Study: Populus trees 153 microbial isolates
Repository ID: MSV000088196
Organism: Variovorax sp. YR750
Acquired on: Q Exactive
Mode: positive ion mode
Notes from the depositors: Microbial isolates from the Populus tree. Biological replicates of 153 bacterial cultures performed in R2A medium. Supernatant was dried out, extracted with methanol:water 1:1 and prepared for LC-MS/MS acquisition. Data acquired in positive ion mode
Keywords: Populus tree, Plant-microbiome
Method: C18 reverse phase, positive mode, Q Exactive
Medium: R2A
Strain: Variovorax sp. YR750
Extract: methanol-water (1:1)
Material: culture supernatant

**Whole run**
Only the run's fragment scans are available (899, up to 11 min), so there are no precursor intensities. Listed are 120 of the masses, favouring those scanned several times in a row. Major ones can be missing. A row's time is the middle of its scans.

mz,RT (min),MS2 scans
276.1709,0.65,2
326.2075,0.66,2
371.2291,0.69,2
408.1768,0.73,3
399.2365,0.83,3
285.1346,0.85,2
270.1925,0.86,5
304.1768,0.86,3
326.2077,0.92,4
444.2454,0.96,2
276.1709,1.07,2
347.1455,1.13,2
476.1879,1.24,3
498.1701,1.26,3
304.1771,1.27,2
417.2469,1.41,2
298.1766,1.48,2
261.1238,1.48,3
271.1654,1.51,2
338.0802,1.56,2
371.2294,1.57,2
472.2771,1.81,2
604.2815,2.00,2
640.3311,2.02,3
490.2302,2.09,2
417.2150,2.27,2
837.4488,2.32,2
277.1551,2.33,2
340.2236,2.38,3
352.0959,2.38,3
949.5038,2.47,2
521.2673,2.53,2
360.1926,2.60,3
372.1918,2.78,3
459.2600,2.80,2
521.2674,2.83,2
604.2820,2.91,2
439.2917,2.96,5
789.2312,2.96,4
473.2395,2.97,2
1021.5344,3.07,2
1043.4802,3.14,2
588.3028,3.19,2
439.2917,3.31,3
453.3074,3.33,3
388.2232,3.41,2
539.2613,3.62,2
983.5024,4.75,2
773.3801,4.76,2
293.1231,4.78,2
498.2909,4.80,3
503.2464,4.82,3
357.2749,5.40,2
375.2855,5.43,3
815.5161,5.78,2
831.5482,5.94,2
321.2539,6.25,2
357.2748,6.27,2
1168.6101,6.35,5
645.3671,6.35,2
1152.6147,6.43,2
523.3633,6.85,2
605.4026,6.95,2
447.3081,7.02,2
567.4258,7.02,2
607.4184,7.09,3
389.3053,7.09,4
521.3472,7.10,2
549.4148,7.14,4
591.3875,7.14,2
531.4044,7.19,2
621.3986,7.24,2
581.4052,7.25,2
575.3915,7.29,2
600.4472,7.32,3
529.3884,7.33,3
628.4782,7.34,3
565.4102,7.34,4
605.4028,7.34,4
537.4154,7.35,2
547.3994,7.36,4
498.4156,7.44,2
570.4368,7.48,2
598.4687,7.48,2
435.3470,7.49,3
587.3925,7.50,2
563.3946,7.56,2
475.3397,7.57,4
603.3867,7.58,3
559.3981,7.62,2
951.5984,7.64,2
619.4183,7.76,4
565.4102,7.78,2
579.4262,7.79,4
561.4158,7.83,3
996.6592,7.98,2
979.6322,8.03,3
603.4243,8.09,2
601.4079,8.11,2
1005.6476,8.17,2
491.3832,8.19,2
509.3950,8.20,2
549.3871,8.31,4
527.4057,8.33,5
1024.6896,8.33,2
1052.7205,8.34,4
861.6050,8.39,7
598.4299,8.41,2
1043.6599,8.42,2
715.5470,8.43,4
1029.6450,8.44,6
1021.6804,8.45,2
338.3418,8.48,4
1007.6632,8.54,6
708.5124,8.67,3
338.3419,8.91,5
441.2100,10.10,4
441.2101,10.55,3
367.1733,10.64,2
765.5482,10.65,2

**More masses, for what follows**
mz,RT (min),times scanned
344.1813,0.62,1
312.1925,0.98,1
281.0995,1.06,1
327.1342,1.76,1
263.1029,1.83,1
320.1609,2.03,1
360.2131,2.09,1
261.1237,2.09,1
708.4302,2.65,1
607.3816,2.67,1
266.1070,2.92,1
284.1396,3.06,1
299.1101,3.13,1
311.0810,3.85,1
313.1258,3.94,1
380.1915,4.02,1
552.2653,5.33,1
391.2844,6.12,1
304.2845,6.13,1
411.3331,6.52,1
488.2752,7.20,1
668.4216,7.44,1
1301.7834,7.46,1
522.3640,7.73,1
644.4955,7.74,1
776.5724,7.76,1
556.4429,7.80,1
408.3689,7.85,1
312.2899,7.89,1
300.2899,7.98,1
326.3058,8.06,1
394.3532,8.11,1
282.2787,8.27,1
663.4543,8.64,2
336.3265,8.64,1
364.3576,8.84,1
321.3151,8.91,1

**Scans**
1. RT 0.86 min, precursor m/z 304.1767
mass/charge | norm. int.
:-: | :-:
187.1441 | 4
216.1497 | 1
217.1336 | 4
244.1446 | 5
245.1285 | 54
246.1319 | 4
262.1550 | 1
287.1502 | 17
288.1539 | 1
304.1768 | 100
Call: [M+H]+ of C15H21N5O2; a weak lead is N=C(N)NCCCC1NC(=O)C(Cc2ccccc2)NC1=O or something close to it. Confidence 0.66. Likely class: Carboxylic acids and derivatives.
Annotated peaks: 187.1441 C9H19N2O2+; 217.1336 C13H17N2O+ (loss of C2H5N3O); 244.1446 C14H18N3O+ (loss of CH4N2O); 245.1285 C14H17N2O2+ (loss of CH5N3); 287.1502 C15H19N4O2+ (loss of NH3); 304.1768 C15H22N5O2+ precursor

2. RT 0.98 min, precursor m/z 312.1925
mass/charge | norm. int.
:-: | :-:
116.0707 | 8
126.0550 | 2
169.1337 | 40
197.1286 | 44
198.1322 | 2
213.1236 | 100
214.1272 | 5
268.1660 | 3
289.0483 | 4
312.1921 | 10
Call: [M+H]+ of C15H25N3O4; a weak lead is Val-pro-pro, CC(C)C(N)C(=O)N1CCCC1C(=O)N1CCCC1C(=O)O or something close to it. Confidence 0.65. Likely class: Polypeptides.
Annotated peaks: 116.0707 C5H10NO2+; 169.1337 C9H17N2O+; 197.1286 C10H17N2O2+; 213.1236 C10H17N2O3+ (loss of C5H9NO); 312.1921 C15H26N3O4+ precursor

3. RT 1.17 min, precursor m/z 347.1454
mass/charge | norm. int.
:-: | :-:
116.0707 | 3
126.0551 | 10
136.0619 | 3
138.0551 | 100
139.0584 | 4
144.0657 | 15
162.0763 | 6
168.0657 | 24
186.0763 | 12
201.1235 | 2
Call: [M+H-H2O]+ of C14H24N2O9; best candidate, uncertain: (NAM)-A, CC(=O)NC1C(O)OC(CO)C(O)C1OC(C)C(=O)NC(C)C(=O)O. Confidence 0.51. Likely class: Organooxygen compounds.
Chance of each structure for C14H24N2O9 [M+H-H2O]+: (NAM)-A, CC(=O)NC1C(O)OC(CO)C(O)C1OC(C)C(=O)NC(C)C(=O)O: 0.51; something else: 0.49
Annotated peaks: 126.0551 C6H8NO2+; 138.0551 C7H8NO2+; 144.0657 C6H10NO3+; 162.0763 C6H12NO4+; 168.0657 C8H10NO3+; 186.0763 C8H12NO4+

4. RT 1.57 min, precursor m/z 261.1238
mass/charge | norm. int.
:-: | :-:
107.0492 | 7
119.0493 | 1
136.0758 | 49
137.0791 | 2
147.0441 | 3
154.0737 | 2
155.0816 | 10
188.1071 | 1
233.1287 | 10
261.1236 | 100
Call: [M+H]+ of C14H16N2O3. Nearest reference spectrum cyclo(tyrosyl-prolyl), O=C1C(Cc2ccc(O)cc2)N=C(O)C2CCCN12; the fit is partial, so an isomer is as likely. Compound class: Organic acids and derivatives > Carboxylic acids and derivatives.
Annotated peaks: 107.0492 C7H7O+; 119.0493 C8H7O+; 136.0758 C8H10NO+; 147.0441 C9H7O2+; 155.0816 C7H11N2O2+; 188.1071 C12H14NO+ (loss of C2H3NO2); 233.1287 C13H17N2O2+ (loss of CO); 261.1236 C14H17N2O3+ precursor

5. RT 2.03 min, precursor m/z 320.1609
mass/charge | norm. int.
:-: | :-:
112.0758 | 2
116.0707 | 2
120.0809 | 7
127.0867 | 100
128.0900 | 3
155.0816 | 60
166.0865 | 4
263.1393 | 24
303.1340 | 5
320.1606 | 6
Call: Likely Gly-Pro-Phe, NCC(=O)N1CCCC1C(=O)NC(Cc1ccccc1)C(=O)O or a close isomer (C16H21N3O4, [M+H]+). Confidence 0.74. Likely class: Polypeptides.
Annotated peaks: 120.0809 C8H10N+; 127.0867 C6H11N2O+; 155.0816 C7H11N2O2+; 263.1393 C14H19N2O3+ (loss of C2H3NO); 303.1340 C16H19N2O4+ (loss of NH3); 320.1606 C16H22N3O4+ precursor

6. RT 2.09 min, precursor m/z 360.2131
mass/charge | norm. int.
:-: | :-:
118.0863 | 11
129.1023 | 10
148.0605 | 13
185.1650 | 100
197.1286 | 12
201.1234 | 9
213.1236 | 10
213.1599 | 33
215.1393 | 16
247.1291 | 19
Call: [M+H]+ of C16H29N3O6; a weak lead is Leu-Glu-Val, CC(C)CC(N)C(=O)NC(CCC(=O)O)C(=O)NC(C(=O)O)C(C)C or something close to it. Confidence 0.50.
Annotated peaks: 118.0863 C5H12NO2+; 129.1023 C6H13N2O+; 148.0605 C5H10NO4+; 185.1650 C10H21N2O+; 197.1286 C10H17N2O2+; 201.1234 C9H17N2O3+; 213.1236 C10H17N2O3+; 213.1599 C11H21N2O2+; 215.1393 C10H19N2O3+; 247.1291 C10H19N2O5+

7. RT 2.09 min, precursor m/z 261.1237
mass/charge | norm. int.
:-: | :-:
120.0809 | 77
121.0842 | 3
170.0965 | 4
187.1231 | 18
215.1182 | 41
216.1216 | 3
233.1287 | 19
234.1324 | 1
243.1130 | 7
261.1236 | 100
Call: Likely cyclo(-L-Phe-D-6-Hyp), O=C1C(Cc2ccccc2)N=C(O)C2(O)CCCN12 or a close isomer (C14H16N2O3, [M+H]+). Confidence 0.72. Likely class: Carboxylic acids and derivatives.
Annotated peaks: 120.0809 C8H10N+; 170.0965 C12H12N+ (loss of C2H5NO3); 187.1231 C12H15N2+ (loss of C2H2O3); 215.1182 C13H15N2O+ (loss of CH2O2); 233.1287 C13H17N2O2+ (loss of CO); 243.1130 C14H15N2O2+ (loss of H2O); 261.1236 C14H17N2O3+ precursor

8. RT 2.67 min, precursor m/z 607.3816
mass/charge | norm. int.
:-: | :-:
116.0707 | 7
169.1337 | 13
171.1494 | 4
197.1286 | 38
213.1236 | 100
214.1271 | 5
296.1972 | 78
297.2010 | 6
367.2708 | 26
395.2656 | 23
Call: [M+H]+ of C30H50N6O7; a weak lead is CC(C)C(NC(=O)C1CCCN1)C(=O)NC(C(=O)NC(C(=O)N1CCCC1C(=O)N1CCCC1C(=O)O)C(C)C)C(C)C or something close to it. Confidence 0.65. Likely class: Polypeptides.
Annotated peaks: 116.0707 C5H10NO2+; 169.1337 C9H17N2O+; 197.1286 C10H17N2O2+; 213.1236 C10H17N2O3+; 296.1972 C15H26N3O3+; 395.2656 C20H35N4O4+

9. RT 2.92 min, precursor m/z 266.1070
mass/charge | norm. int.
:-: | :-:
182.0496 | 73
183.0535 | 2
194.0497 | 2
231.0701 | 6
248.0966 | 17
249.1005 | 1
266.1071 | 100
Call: Likely CSc1nc(NCC=C(C)CO)c2[nH]cnc2n1 (C11H15N5OS, [M+H]+). Confidence 0.80. Likely class: Imidazopyrimidines.
Chance of each structure for C11H15N5OS [M+H]+: CSc1nc(NCC=C(C)CO)c2[nH]cnc2n1: 0.80; something else: 0.20
Annotated peaks: 182.0496 C6H8N5S+ (*Nc1nc(SC)nc2nc[nH]c12); 231.0701 C11H11N4S+ (loss of H2O + NH3); 248.0966 C11H14N5S+ (loss of H2O); 266.1071 C11H16N5OS+ precursor

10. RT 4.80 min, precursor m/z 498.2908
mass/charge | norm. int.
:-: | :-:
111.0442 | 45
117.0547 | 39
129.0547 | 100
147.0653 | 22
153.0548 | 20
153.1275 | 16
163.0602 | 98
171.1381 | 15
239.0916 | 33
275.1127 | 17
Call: [M+NH4]+ of C22H40O11; a weak lead is CCCCCCCC(CC(=O)O)OC1OC(C)C(O)C(O)C1OC1OC(C)C(O)C(O)C1O or something close to it. Confidence 0.51.
Chance of each structure for C22H40O11 [M+NH4]+: CCCCCCCC(CC(=O)O)OC1OC(C)C(O)C(O)C1OC1OC(C)C(O)C(O)C1O: 0.27; something else: 0.73
Annotated peaks: 111.0442 C6H7O2+; 117.0547 C5H9O3+; 129.0547 C6H9O3+; 147.0653 C6H11O4+; 153.0548 C8H9O3+; 153.1275 C10H17O+; 163.0602 C6H11O5+; 171.1381 C10H19O2+; 239.0916 C12H15O5+

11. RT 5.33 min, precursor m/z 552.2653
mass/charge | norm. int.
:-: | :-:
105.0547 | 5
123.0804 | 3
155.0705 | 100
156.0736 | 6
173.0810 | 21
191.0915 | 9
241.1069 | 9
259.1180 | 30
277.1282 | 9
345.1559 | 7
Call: Likely CC(O)CC(=O)OC(C)CC(=O)OC(C)CC(=O)OC(C)CC(=O)OC(C)CC(=O)OC(C)CC(=O)O (C24H38O13, [M+NH4]+). Confidence 0.74. Likely class: Carboxylic acids and derivatives.
Chance of each structure for C24H38O13 [M+NH4]+: CC(O)CC(=O)OC(C)CC(=O)OC(C)CC(=O)OC(C)CC(=O)OC(C)CC(=O)OC(C)CC(=O)O: 0.74; something else: 0.26
Annotated peaks: 105.0547 C4H9O3+; 155.0705 C8H11O3+; 173.0810 C8H13O4+; 191.0915 C8H15O5+; 241.1069 C12H17O5+; 259.1180 C12H19O6+; 277.1282 C12H21O7+; 345.1559 C16H25O8+

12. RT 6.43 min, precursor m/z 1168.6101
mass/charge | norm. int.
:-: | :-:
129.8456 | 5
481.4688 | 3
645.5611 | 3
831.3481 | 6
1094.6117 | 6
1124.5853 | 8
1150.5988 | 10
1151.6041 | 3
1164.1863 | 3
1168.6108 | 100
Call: Likely Tripropeptin D, CC(C)CCCCCCCCCCC1CC(=O)NC(C(C)O)C(=O)N2CCCC2C(=O)N2CCCC2C(=O)NC(CCCN=C(N)N)C(=O)NC(C(O)C(=O)O)C(=O)NC(CO)C(=O)N2CCC(O)C2C(=O)NC(C(O)C(=O)O)C(=O)O1 or a close isomer (C52H85N11O19, [M+H]+). Confidence 0.77.
Annotated peaks: 481.4688 C26H57N8+; 1094.6117 C50H84N11O16+ (loss of C2H2O3); 1124.5853 C50H82N11O18+ (loss of C2H4O); 1150.5988 C52H84N11O18+ (loss of H2O); 1168.6108 C52H86N11O19+ precursor

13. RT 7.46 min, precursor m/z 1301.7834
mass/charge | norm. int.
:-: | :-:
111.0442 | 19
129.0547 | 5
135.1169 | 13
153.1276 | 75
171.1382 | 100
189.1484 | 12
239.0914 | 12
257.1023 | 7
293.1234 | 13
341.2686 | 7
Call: [2M+H]+ of C32H58O13; a weak lead is Rha-Rha-C10-C10, CCCCCCCC(CC(=O)O)OC(=O)CC(CCCCCCC)OC1OC(C)C(O)C(O)C1OC1OC(C)C(O)C(O)C1O or something close to it. Confidence 0.57. Likely class: Fatty Acyls. This ion alone may not settle the call.
Annotated peaks: 111.0442 C6H7O2+; 129.0547 C6H9O3+; 135.1169 C10H15+; 153.1276 C10H17O+; 171.1382 C10H19O2+; 189.1484 C10H21O3+; 239.0914 C12H15O5+; 257.1023 C12H17O6+; 293.1234 C12H21O8+; 341.2686 C20H37O4+

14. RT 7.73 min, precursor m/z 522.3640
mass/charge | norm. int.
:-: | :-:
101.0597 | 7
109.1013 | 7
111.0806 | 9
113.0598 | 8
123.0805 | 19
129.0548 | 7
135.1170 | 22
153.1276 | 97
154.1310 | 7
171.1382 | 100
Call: [M+NH4]+ of C26H48O9; a weak lead is Rha-C10-C10, CCCCCCCC(CC(=O)O)OC(=O)CC(CCCCCCC)OC1OC(C)C(O)C(O)C1O or something close to it. Confidence 0.65. Likely class: Fatty Acyls.
Annotated peaks: 101.0597 C5H9O2+; 109.1013 C8H13+; 111.0806 C7H11O+; 113.0598 C6H9O2+; 123.0805 C8H11O+; 129.0548 C6H9O3+; 135.1170 C10H15+; 153.1276 C10H17O+; 171.1382 C10H19O2+

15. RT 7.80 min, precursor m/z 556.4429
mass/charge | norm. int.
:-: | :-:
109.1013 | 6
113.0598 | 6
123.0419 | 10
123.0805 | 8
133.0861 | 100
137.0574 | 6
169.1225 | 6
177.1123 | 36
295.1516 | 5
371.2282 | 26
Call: [M+NH4]+ of C28H58O9; a weak lead is Octaethylene glycol monododecyl ether, CCCCCCCCCCCCOCCOCCOCCOCCOCCOCCOCCOCCO or something close to it. Confidence 0.63. Likely class: Organooxygen compounds.
Annotated peaks: 109.1013 C8H13+; 113.0598 C6H9O2+; 123.0805 C8H11O+; 133.0861 C6H13O3+; 169.1225 C10H17O2+; 177.1123 C8H17O4+; 371.2282 C16H35O9+

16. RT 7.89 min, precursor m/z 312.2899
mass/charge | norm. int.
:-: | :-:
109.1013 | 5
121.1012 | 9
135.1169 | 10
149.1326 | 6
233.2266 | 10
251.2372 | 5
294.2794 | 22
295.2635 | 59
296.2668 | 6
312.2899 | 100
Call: Likely the lipid NAE 17:1 (C19H37NO2, [M+H]+). Confidence 0.84.
Annotated peaks: 109.1013 C8H13+; 121.1012 C9H13+; 135.1169 C10H15+; 149.1326 C11H17+; 233.2266 C17H29+; 251.2372 C17H31O+ (loss of C2H7NO); 294.2794 C19H36NO+ (loss of H2O); 295.2635 C19H35O2+ (loss of NH3); 312.2899 C19H38NO2+ precursor

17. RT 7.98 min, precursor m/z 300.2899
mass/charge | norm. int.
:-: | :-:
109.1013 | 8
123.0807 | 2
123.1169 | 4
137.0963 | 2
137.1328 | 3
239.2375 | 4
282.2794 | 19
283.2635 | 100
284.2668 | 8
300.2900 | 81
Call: Likely Palmitoylethanolamide, CCCCCCCCCCCCCCCC(=O)NCCO or a close isomer (C18H37NO2, [M+H]+). Confidence 0.71. Likely class: Organonitrogen compounds.
Annotated peaks: 109.1013 C8H13+; 123.1169 C9H15+; 239.2375 C16H31O+ (loss of C2H7NO); 282.2794 C18H36NO+ (loss of H2O); 283.2635 C18H35O2+ (loss of NH3); 300.2900 C18H38NO2+ precursor

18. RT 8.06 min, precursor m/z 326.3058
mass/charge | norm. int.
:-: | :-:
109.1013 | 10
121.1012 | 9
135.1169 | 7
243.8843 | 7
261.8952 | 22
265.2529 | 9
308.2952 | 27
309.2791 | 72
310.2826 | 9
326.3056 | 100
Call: A weak lead: NAE 18:1, C20H39NO2, [M+H]+. Confidence 0.57.
Annotated peaks: 109.1013 C8H13+; 121.1012 C9H13+; 135.1169 C10H15+; 265.2529 C18H33O+ (loss of C2H7NO); 308.2952 C20H38NO+ (loss of H2O); 309.2791 C20H37O2+ (loss of NH3); 326.3056 C20H40NO2+ precursor

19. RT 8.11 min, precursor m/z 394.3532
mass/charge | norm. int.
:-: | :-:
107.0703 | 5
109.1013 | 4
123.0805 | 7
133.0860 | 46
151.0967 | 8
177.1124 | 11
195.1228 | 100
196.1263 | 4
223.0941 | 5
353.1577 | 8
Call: [M+NH4]+ of C21H44O5; a weak lead is 2-[2-[2-(2-tridecan-7-yloxyethoxy)ethoxy]ethoxy]ethanol, CCCCCCC(CCCCCC)OCCOCCOCCOCCO or something close to it. Confidence 0.52. Likely class: Organooxygen compounds.
Annotated peaks: 107.0703 C4H11O3+; 109.1013 C8H13+; 123.0805 C8H11O+; 151.0967 C6H15O4+; 195.1228 C8H19O5+

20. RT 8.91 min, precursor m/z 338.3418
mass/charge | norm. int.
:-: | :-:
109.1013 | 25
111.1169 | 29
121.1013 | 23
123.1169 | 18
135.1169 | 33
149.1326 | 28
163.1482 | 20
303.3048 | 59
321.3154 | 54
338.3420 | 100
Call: C22H43NO, seen as [M+H]+: FA 22:1 amide. Belongs to fatty acid amide.
Annotated peaks: 109.1013 C8H13+; 111.1169 C8H15+; 121.1013 C9H13+; 123.1169 C9H15+; 135.1169 C10H15+; 149.1326 C11H17+; 163.1482 C12H19+; 303.3048 C22H39+ (loss of H2O + NH3); 321.3154 C22H41O+ (loss of NH3); 338.3420 C22H44NO+ precursor

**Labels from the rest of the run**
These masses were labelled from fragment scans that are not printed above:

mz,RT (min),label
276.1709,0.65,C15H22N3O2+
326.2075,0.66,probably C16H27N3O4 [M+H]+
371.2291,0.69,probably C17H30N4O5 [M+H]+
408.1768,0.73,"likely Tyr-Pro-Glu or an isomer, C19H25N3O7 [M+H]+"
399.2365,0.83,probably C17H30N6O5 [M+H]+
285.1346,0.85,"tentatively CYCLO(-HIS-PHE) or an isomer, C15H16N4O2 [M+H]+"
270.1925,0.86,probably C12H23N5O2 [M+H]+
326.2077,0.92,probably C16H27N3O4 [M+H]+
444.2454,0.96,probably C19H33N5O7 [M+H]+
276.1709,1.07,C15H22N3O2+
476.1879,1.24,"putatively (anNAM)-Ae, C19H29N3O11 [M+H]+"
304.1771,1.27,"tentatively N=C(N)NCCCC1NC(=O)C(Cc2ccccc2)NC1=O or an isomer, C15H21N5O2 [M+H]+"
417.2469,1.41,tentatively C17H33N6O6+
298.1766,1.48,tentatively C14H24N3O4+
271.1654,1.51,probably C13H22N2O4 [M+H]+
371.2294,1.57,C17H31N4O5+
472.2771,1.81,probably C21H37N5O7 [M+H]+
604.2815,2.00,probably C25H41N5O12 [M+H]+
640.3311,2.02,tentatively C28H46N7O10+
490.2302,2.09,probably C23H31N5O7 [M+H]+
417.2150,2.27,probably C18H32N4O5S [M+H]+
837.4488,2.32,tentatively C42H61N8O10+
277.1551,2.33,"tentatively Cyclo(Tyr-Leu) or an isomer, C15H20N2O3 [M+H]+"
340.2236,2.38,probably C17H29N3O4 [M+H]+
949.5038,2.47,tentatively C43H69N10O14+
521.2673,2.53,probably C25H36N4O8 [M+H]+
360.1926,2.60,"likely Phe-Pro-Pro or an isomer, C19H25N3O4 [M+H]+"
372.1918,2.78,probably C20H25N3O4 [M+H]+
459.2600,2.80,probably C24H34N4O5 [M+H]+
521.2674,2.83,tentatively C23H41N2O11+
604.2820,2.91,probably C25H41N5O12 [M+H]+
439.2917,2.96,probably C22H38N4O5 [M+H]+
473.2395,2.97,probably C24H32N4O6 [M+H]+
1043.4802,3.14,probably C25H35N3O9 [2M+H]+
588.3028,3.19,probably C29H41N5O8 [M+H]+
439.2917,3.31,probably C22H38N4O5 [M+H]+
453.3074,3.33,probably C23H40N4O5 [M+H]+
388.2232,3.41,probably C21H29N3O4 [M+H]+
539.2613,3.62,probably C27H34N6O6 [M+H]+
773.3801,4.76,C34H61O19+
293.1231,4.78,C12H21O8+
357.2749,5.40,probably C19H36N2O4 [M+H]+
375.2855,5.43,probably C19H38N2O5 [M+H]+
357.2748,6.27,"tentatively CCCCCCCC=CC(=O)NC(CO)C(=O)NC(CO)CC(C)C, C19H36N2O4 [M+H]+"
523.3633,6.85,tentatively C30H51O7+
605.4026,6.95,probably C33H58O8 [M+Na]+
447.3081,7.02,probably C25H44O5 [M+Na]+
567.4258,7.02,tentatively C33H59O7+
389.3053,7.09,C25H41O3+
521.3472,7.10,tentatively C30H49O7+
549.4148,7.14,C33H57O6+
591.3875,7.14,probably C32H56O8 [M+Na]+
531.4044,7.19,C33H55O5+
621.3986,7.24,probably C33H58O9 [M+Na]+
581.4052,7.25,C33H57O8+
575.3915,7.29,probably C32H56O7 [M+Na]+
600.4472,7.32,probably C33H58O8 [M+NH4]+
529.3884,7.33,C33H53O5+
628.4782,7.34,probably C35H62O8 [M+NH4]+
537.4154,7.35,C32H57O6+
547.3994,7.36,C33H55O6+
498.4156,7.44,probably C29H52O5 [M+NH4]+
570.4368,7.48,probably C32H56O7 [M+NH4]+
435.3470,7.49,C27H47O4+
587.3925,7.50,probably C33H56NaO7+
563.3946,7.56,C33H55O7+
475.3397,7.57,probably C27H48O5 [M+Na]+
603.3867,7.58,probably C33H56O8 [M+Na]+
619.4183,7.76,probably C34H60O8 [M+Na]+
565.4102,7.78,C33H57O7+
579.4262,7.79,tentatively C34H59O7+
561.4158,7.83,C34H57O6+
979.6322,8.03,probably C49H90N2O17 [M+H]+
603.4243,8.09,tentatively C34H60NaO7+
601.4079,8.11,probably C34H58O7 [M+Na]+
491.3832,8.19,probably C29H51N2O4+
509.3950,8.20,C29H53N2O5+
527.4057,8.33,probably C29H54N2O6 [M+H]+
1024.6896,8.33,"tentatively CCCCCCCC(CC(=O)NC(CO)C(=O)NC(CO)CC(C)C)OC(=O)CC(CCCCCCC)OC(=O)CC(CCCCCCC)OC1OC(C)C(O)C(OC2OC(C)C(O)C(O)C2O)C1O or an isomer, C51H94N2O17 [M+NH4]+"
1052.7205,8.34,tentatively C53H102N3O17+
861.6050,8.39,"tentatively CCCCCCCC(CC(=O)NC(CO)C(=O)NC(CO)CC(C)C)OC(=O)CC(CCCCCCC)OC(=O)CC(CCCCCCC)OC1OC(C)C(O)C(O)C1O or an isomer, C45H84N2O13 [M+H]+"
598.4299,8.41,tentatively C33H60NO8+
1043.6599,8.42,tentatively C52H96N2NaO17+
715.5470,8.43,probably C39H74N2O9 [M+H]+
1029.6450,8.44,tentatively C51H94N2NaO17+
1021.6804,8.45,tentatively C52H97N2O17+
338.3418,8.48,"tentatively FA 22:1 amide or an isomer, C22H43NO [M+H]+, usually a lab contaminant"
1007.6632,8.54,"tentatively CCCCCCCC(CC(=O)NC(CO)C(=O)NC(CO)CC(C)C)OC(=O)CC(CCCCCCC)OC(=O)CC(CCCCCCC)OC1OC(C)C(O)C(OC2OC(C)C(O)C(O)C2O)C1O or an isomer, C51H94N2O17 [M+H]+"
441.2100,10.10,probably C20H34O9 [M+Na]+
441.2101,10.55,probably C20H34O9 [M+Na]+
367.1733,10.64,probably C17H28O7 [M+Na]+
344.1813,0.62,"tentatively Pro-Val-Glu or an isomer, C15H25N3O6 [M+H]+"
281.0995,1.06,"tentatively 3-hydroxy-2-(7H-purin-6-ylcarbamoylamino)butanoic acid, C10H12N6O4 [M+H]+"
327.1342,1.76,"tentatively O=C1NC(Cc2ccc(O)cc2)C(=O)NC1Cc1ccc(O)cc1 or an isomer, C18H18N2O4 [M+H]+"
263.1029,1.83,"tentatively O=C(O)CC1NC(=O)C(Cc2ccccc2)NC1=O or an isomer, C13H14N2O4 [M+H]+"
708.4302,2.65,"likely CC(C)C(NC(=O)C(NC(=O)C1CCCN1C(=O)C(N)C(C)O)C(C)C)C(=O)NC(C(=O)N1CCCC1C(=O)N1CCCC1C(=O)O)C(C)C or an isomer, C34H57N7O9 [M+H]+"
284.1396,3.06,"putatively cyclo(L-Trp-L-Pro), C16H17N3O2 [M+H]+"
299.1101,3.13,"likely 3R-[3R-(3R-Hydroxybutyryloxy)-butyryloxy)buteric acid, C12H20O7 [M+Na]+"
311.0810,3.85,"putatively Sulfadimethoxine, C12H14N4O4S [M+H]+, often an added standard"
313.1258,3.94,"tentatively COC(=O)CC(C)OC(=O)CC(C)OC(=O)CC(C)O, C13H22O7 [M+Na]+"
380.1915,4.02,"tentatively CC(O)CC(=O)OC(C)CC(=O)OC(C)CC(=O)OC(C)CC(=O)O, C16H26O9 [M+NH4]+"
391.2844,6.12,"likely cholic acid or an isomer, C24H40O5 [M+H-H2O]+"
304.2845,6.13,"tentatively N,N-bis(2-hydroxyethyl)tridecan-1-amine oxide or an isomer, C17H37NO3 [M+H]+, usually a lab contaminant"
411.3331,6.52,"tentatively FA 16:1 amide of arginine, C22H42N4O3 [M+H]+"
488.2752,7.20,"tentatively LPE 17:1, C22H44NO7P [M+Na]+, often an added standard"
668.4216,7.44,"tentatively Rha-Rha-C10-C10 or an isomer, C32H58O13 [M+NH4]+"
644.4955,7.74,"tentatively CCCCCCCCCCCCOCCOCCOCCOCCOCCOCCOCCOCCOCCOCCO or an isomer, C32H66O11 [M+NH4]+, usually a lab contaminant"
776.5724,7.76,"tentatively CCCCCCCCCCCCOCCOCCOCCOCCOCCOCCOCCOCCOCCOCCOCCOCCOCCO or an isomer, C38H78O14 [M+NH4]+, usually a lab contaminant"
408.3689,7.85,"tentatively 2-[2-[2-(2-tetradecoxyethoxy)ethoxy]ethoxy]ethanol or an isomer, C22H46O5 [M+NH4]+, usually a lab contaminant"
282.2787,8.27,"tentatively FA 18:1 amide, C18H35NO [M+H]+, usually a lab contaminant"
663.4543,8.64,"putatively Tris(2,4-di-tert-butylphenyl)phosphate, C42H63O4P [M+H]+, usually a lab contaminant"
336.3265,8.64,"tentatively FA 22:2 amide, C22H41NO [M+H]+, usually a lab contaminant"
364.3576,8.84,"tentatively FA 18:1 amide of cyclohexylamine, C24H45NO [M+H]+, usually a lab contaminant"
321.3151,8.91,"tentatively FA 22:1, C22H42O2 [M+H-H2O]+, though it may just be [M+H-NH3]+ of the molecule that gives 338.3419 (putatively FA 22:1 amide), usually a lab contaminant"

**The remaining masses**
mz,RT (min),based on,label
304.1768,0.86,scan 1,"tentatively N=C(N)NCCCC1NC(=O)C(Cc2ccccc2)NC1=O or an isomer, C15H21N5O2 [M+H]+"
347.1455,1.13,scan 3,"tentatively (NAM)-A, C14H24N2O9 [M+H-H2O]+"
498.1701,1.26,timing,probably [M+Na]+ of the molecule that gives 476.1879 (putatively (anNAM)-Ae)
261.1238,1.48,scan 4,"tentatively cyclo(tyrosyl-prolyl) or an isomer, C14H16N2O3 [M+H]+"
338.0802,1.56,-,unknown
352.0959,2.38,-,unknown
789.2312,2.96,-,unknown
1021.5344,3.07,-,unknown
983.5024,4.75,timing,probably [2M+Na]+ of the molecule that gives 498.2909 (C22H40O11)
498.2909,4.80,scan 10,"tentatively CCCCCCCC(CC(=O)O)OC1OC(C)C(O)C(O)C1OC1OC(C)C(O)C(O)C1O or an isomer, C22H40O11 [M+NH4]+"
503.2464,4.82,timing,probably [M+Na]+ of the molecule that gives 498.2909 (C22H40O11)
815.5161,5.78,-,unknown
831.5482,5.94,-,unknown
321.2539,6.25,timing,probably [M+H-2H2O]+ of the molecule that gives 357.2748 (tentatively CCCCCCCC=CC(=O)NC(CO)C(=O)NC(CO)CC(C)C)
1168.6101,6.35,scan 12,"likely Tripropeptin D or an isomer, C52H85N11O19 [M+H]+"
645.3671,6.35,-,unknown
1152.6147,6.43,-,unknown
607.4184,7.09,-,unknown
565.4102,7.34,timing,probably [M+H-H2O]+ of the molecule that gives 600.4472 (C33H58O8)
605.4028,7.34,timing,probably [M+Na]+ of the molecule that gives 600.4472 (C33H58O8)
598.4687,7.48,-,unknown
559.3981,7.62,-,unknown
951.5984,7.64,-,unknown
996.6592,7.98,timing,probably [M+NH4]+ of the molecule that gives 979.6322 (C49H90N2O17)
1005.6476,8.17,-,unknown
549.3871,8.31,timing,probably [M+Na]+ of the molecule that gives 527.4057 (C29H54N2O6)
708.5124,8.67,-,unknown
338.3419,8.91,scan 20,"putatively FA 22:1 amide, C22H43NO [M+H]+, usually a lab contaminant"
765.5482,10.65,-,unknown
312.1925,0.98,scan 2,"tentatively Val-pro-pro or an isomer, C15H25N3O4 [M+H]+"
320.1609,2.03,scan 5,"likely Gly-Pro-Phe or an isomer, C16H21N3O4 [M+H]+"
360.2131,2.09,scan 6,"tentatively Leu-Glu-Val or an isomer, C16H29N3O6 [M+H]+"
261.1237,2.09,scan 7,"likely cyclo(-L-Phe-D-6-Hyp) or an isomer, C14H16N2O3 [M+H]+"
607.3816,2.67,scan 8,"tentatively CC(C)C(NC(=O)C1CCCN1)C(=O)NC(C(=O)NC(C(=O)N1CCCC1C(=O)N1CCCC1C(=O)O)C(C)C)C(C)C or an isomer, C30H50N6O7 [M+H]+"
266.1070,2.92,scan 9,"likely CSc1nc(NCC=C(C)CO)c2[nH]cnc2n1, C11H15N5OS [M+H]+"
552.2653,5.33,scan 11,"likely CC(O)CC(=O)OC(C)CC(=O)OC(C)CC(=O)OC(C)CC(=O)OC(C)CC(=O)OC(C)CC(=O)O, C24H38O13 [M+NH4]+, usually a lab contaminant"
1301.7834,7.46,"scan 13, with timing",probably [2M+H]+ of the molecule that gives 668.4216 (tentatively Rha-Rha-C10-C10 or an isomer)
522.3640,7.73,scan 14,"tentatively Rha-C10-C10 or an isomer, C26H48O9 [M+NH4]+"
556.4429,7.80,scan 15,"tentatively Octaethylene glycol monododecyl ether or an isomer, C28H58O9 [M+NH4]+, usually a lab contaminant"
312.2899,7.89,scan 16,"likely NAE 17:1, C19H37NO2 [M+H]+"
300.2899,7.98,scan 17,"likely Palmitoylethanolamide or an isomer, C18H37NO2 [M+H]+"
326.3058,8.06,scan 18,"tentatively NAE 18:1, C20H39NO2 [M+H]+"
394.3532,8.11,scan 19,"tentatively 2-[2-[2-(2-tridecan-7-yloxyethoxy)ethoxy]ethoxy]ethanol or an isomer, C21H44O5 [M+NH4]+, usually a lab contaminant"

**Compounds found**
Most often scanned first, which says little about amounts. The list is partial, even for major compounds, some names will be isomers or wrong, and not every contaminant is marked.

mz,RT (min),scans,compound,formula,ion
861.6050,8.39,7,tentatively CCCCCCCC(CC(=O)NC(CO)C(=O)NC(CO)CC(C)C)OC(=O)CC(CCCCCCC)OC(=O)CC(CCCCCCC)OC1OC(C)C(O)C(O)C1O or an isomer,C45H84N2O13,[M+H]+
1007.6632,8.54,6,tentatively CCCCCCCC(CC(=O)NC(CO)C(=O)NC(CO)CC(C)C)OC(=O)CC(CCCCCCC)OC(=O)CC(CCCCCCC)OC1OC(C)C(O)C(OC2OC(C)C(O)C(O)C2O)C1O or an isomer,C51H94N2O17,[M+H]+
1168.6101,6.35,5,likely Tripropeptin D or an isomer,C52H85N11O19,[M+H]+
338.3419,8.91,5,"putatively FA 22:1 amide, usually a lab contaminant",C22H43NO,[M+H]+
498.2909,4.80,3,tentatively CCCCCCCC(CC(=O)O)OC1OC(C)C(O)C(O)C1OC1OC(C)C(O)C(O)C1O or an isomer,C22H40O11,[M+NH4]+
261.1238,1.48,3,tentatively cyclo(tyrosyl-prolyl) or an isomer,C14H16N2O3,[M+H]+
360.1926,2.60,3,likely Phe-Pro-Pro or an isomer,C19H25N3O4,[M+H]+
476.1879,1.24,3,putatively (anNAM)-Ae,C19H29N3O11,[M+H]+
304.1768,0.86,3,tentatively N=C(N)NCCCC1NC(=O)C(Cc2ccccc2)NC1=O or an isomer,C15H21N5O2,[M+H]+
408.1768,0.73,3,likely Tyr-Pro-Glu or an isomer,C19H25N3O7,[M+H]+
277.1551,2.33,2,tentatively Cyclo(Tyr-Leu) or an isomer,C15H20N2O3,[M+H]+
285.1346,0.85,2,tentatively CYCLO(-HIS-PHE) or an isomer,C15H16N4O2,[M+H]+
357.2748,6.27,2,tentatively CCCCCCCC=CC(=O)NC(CO)C(=O)NC(CO)CC(C)C,C19H36N2O4,[M+H]+
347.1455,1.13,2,tentatively (NAM)-A,C14H24N2O9,[M+H-H2O]+
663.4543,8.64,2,"putatively Tris(2,4-di-tert-butylphenyl)phosphate, usually a lab contaminant",C42H63O4P,[M+H]+
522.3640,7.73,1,tentatively Rha-C10-C10 or an isomer,C26H48O9,[M+NH4]+
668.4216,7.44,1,tentatively Rha-Rha-C10-C10 or an isomer,C32H58O13,[M+NH4]+
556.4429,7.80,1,"tentatively Octaethylene glycol monododecyl ether or an isomer, usually a lab contaminant",C28H58O9,[M+NH4]+
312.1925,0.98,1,tentatively Val-pro-pro or an isomer,C15H25N3O4,[M+H]+
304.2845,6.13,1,"tentatively N,N-bis(2-hydroxyethyl)tridecan-1-amine oxide or an isomer, usually a lab contaminant",C17H37NO3,[M+H]+
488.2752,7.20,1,"tentatively LPE 17:1, often an added standard",C22H44NO7P,[M+Na]+
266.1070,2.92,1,likely CSc1nc(NCC=C(C)CO)c2[nH]cnc2n1,C11H15N5OS,[M+H]+
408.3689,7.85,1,"tentatively 2-[2-[2-(2-tetradecoxyethoxy)ethoxy]ethoxy]ethanol or an isomer, usually a lab contaminant",C22H46O5,[M+NH4]+
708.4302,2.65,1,likely CC(C)C(NC(=O)C(NC(=O)C1CCCN1C(=O)C(N)C(C)O)C(C)C)C(=O)NC(C(=O)N1CCCC1C(=O)N1CCCC1C(=O)O)C(C)C or an isomer,C34H57N7O9,[M+H]+
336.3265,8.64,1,"tentatively FA 22:2 amide, usually a lab contaminant",C22H41NO,[M+H]+
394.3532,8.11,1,"tentatively 2-[2-[2-(2-tridecan-7-yloxyethoxy)ethoxy]ethoxy]ethanol or an isomer, usually a lab contaminant",C21H44O5,[M+NH4]+
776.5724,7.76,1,"tentatively CCCCCCCCCCCCOCCOCCOCCOCCOCCOCCOCCOCCOCCOCCOCCOCCOCCO or an isomer, usually a lab contaminant",C38H78O14,[M+NH4]+
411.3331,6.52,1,tentatively FA 16:1 amide of arginine,C22H42N4O3,[M+H]+
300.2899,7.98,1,likely Palmitoylethanolamide or an isomer,C18H37NO2,[M+H]+
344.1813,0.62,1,tentatively Pro-Val-Glu or an isomer,C15H25N3O6,[M+H]+
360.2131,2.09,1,tentatively Leu-Glu-Val or an isomer,C16H29N3O6,[M+H]+
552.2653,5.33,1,"likely CC(O)CC(=O)OC(C)CC(=O)OC(C)CC(=O)OC(C)CC(=O)OC(C)CC(=O)OC(C)CC(=O)O, usually a lab contaminant",C24H38O13,[M+NH4]+
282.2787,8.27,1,"tentatively FA 18:1 amide, usually a lab contaminant",C18H35NO,[M+H]+
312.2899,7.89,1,likely NAE 17:1,C19H37NO2,[M+H]+
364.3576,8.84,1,"tentatively FA 18:1 amide of cyclohexylamine, usually a lab contaminant",C24H45NO,[M+H]+
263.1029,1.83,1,tentatively O=C(O)CC1NC(=O)C(Cc2ccccc2)NC1=O or an isomer,C13H14N2O4,[M+H]+
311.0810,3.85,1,"putatively Sulfadimethoxine, often an added standard",C12H14N4O4S,[M+H]+
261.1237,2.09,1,likely cyclo(-L-Phe-D-6-Hyp) or an isomer,C14H16N2O3,[M+H]+
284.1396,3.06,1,putatively cyclo(L-Trp-L-Pro),C16H17N3O2,[M+H]+
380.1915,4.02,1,tentatively CC(O)CC(=O)OC(C)CC(=O)OC(C)CC(=O)OC(C)CC(=O)O,C16H26O9,[M+NH4]+
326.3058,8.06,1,tentatively NAE 18:1,C20H39NO2,[M+H]+
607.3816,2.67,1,tentatively CC(C)C(NC(=O)C1CCCN1)C(=O)NC(C(=O)NC(C(=O)N1CCCC1C(=O)N1CCCC1C(=O)O)C(C)C)C(C)C or an isomer,C30H50N6O7,[M+H]+
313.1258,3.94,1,tentatively COC(=O)CC(C)OC(=O)CC(C)OC(=O)CC(C)O,C13H22O7,[M+Na]+
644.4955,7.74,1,"tentatively CCCCCCCCCCCCOCCOCCOCCOCCOCCOCCOCCOCCOCCOCCO or an isomer, usually a lab contaminant",C32H66O11,[M+NH4]+
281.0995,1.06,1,tentatively 3-hydroxy-2-(7H-purin-6-ylcarbamoylamino)butanoic acid,C10H12N6O4,[M+H]+
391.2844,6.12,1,likely cholic acid or an isomer,C24H40O5,[M+H-H2O]+
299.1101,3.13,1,likely 3R-[3R-(3R-Hydroxybutyryloxy)-butyryloxy)buteric acid,C12H20O7,[M+Na]+
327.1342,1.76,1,tentatively O=C1NC(Cc2ccc(O)cc2)C(=O)NC1Cc1ccc(O)cc1 or an isomer,C18H18N2O4,[M+H]+
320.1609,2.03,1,likely Gly-Pro-Phe or an isomer,C16H21N3O4,[M+H]+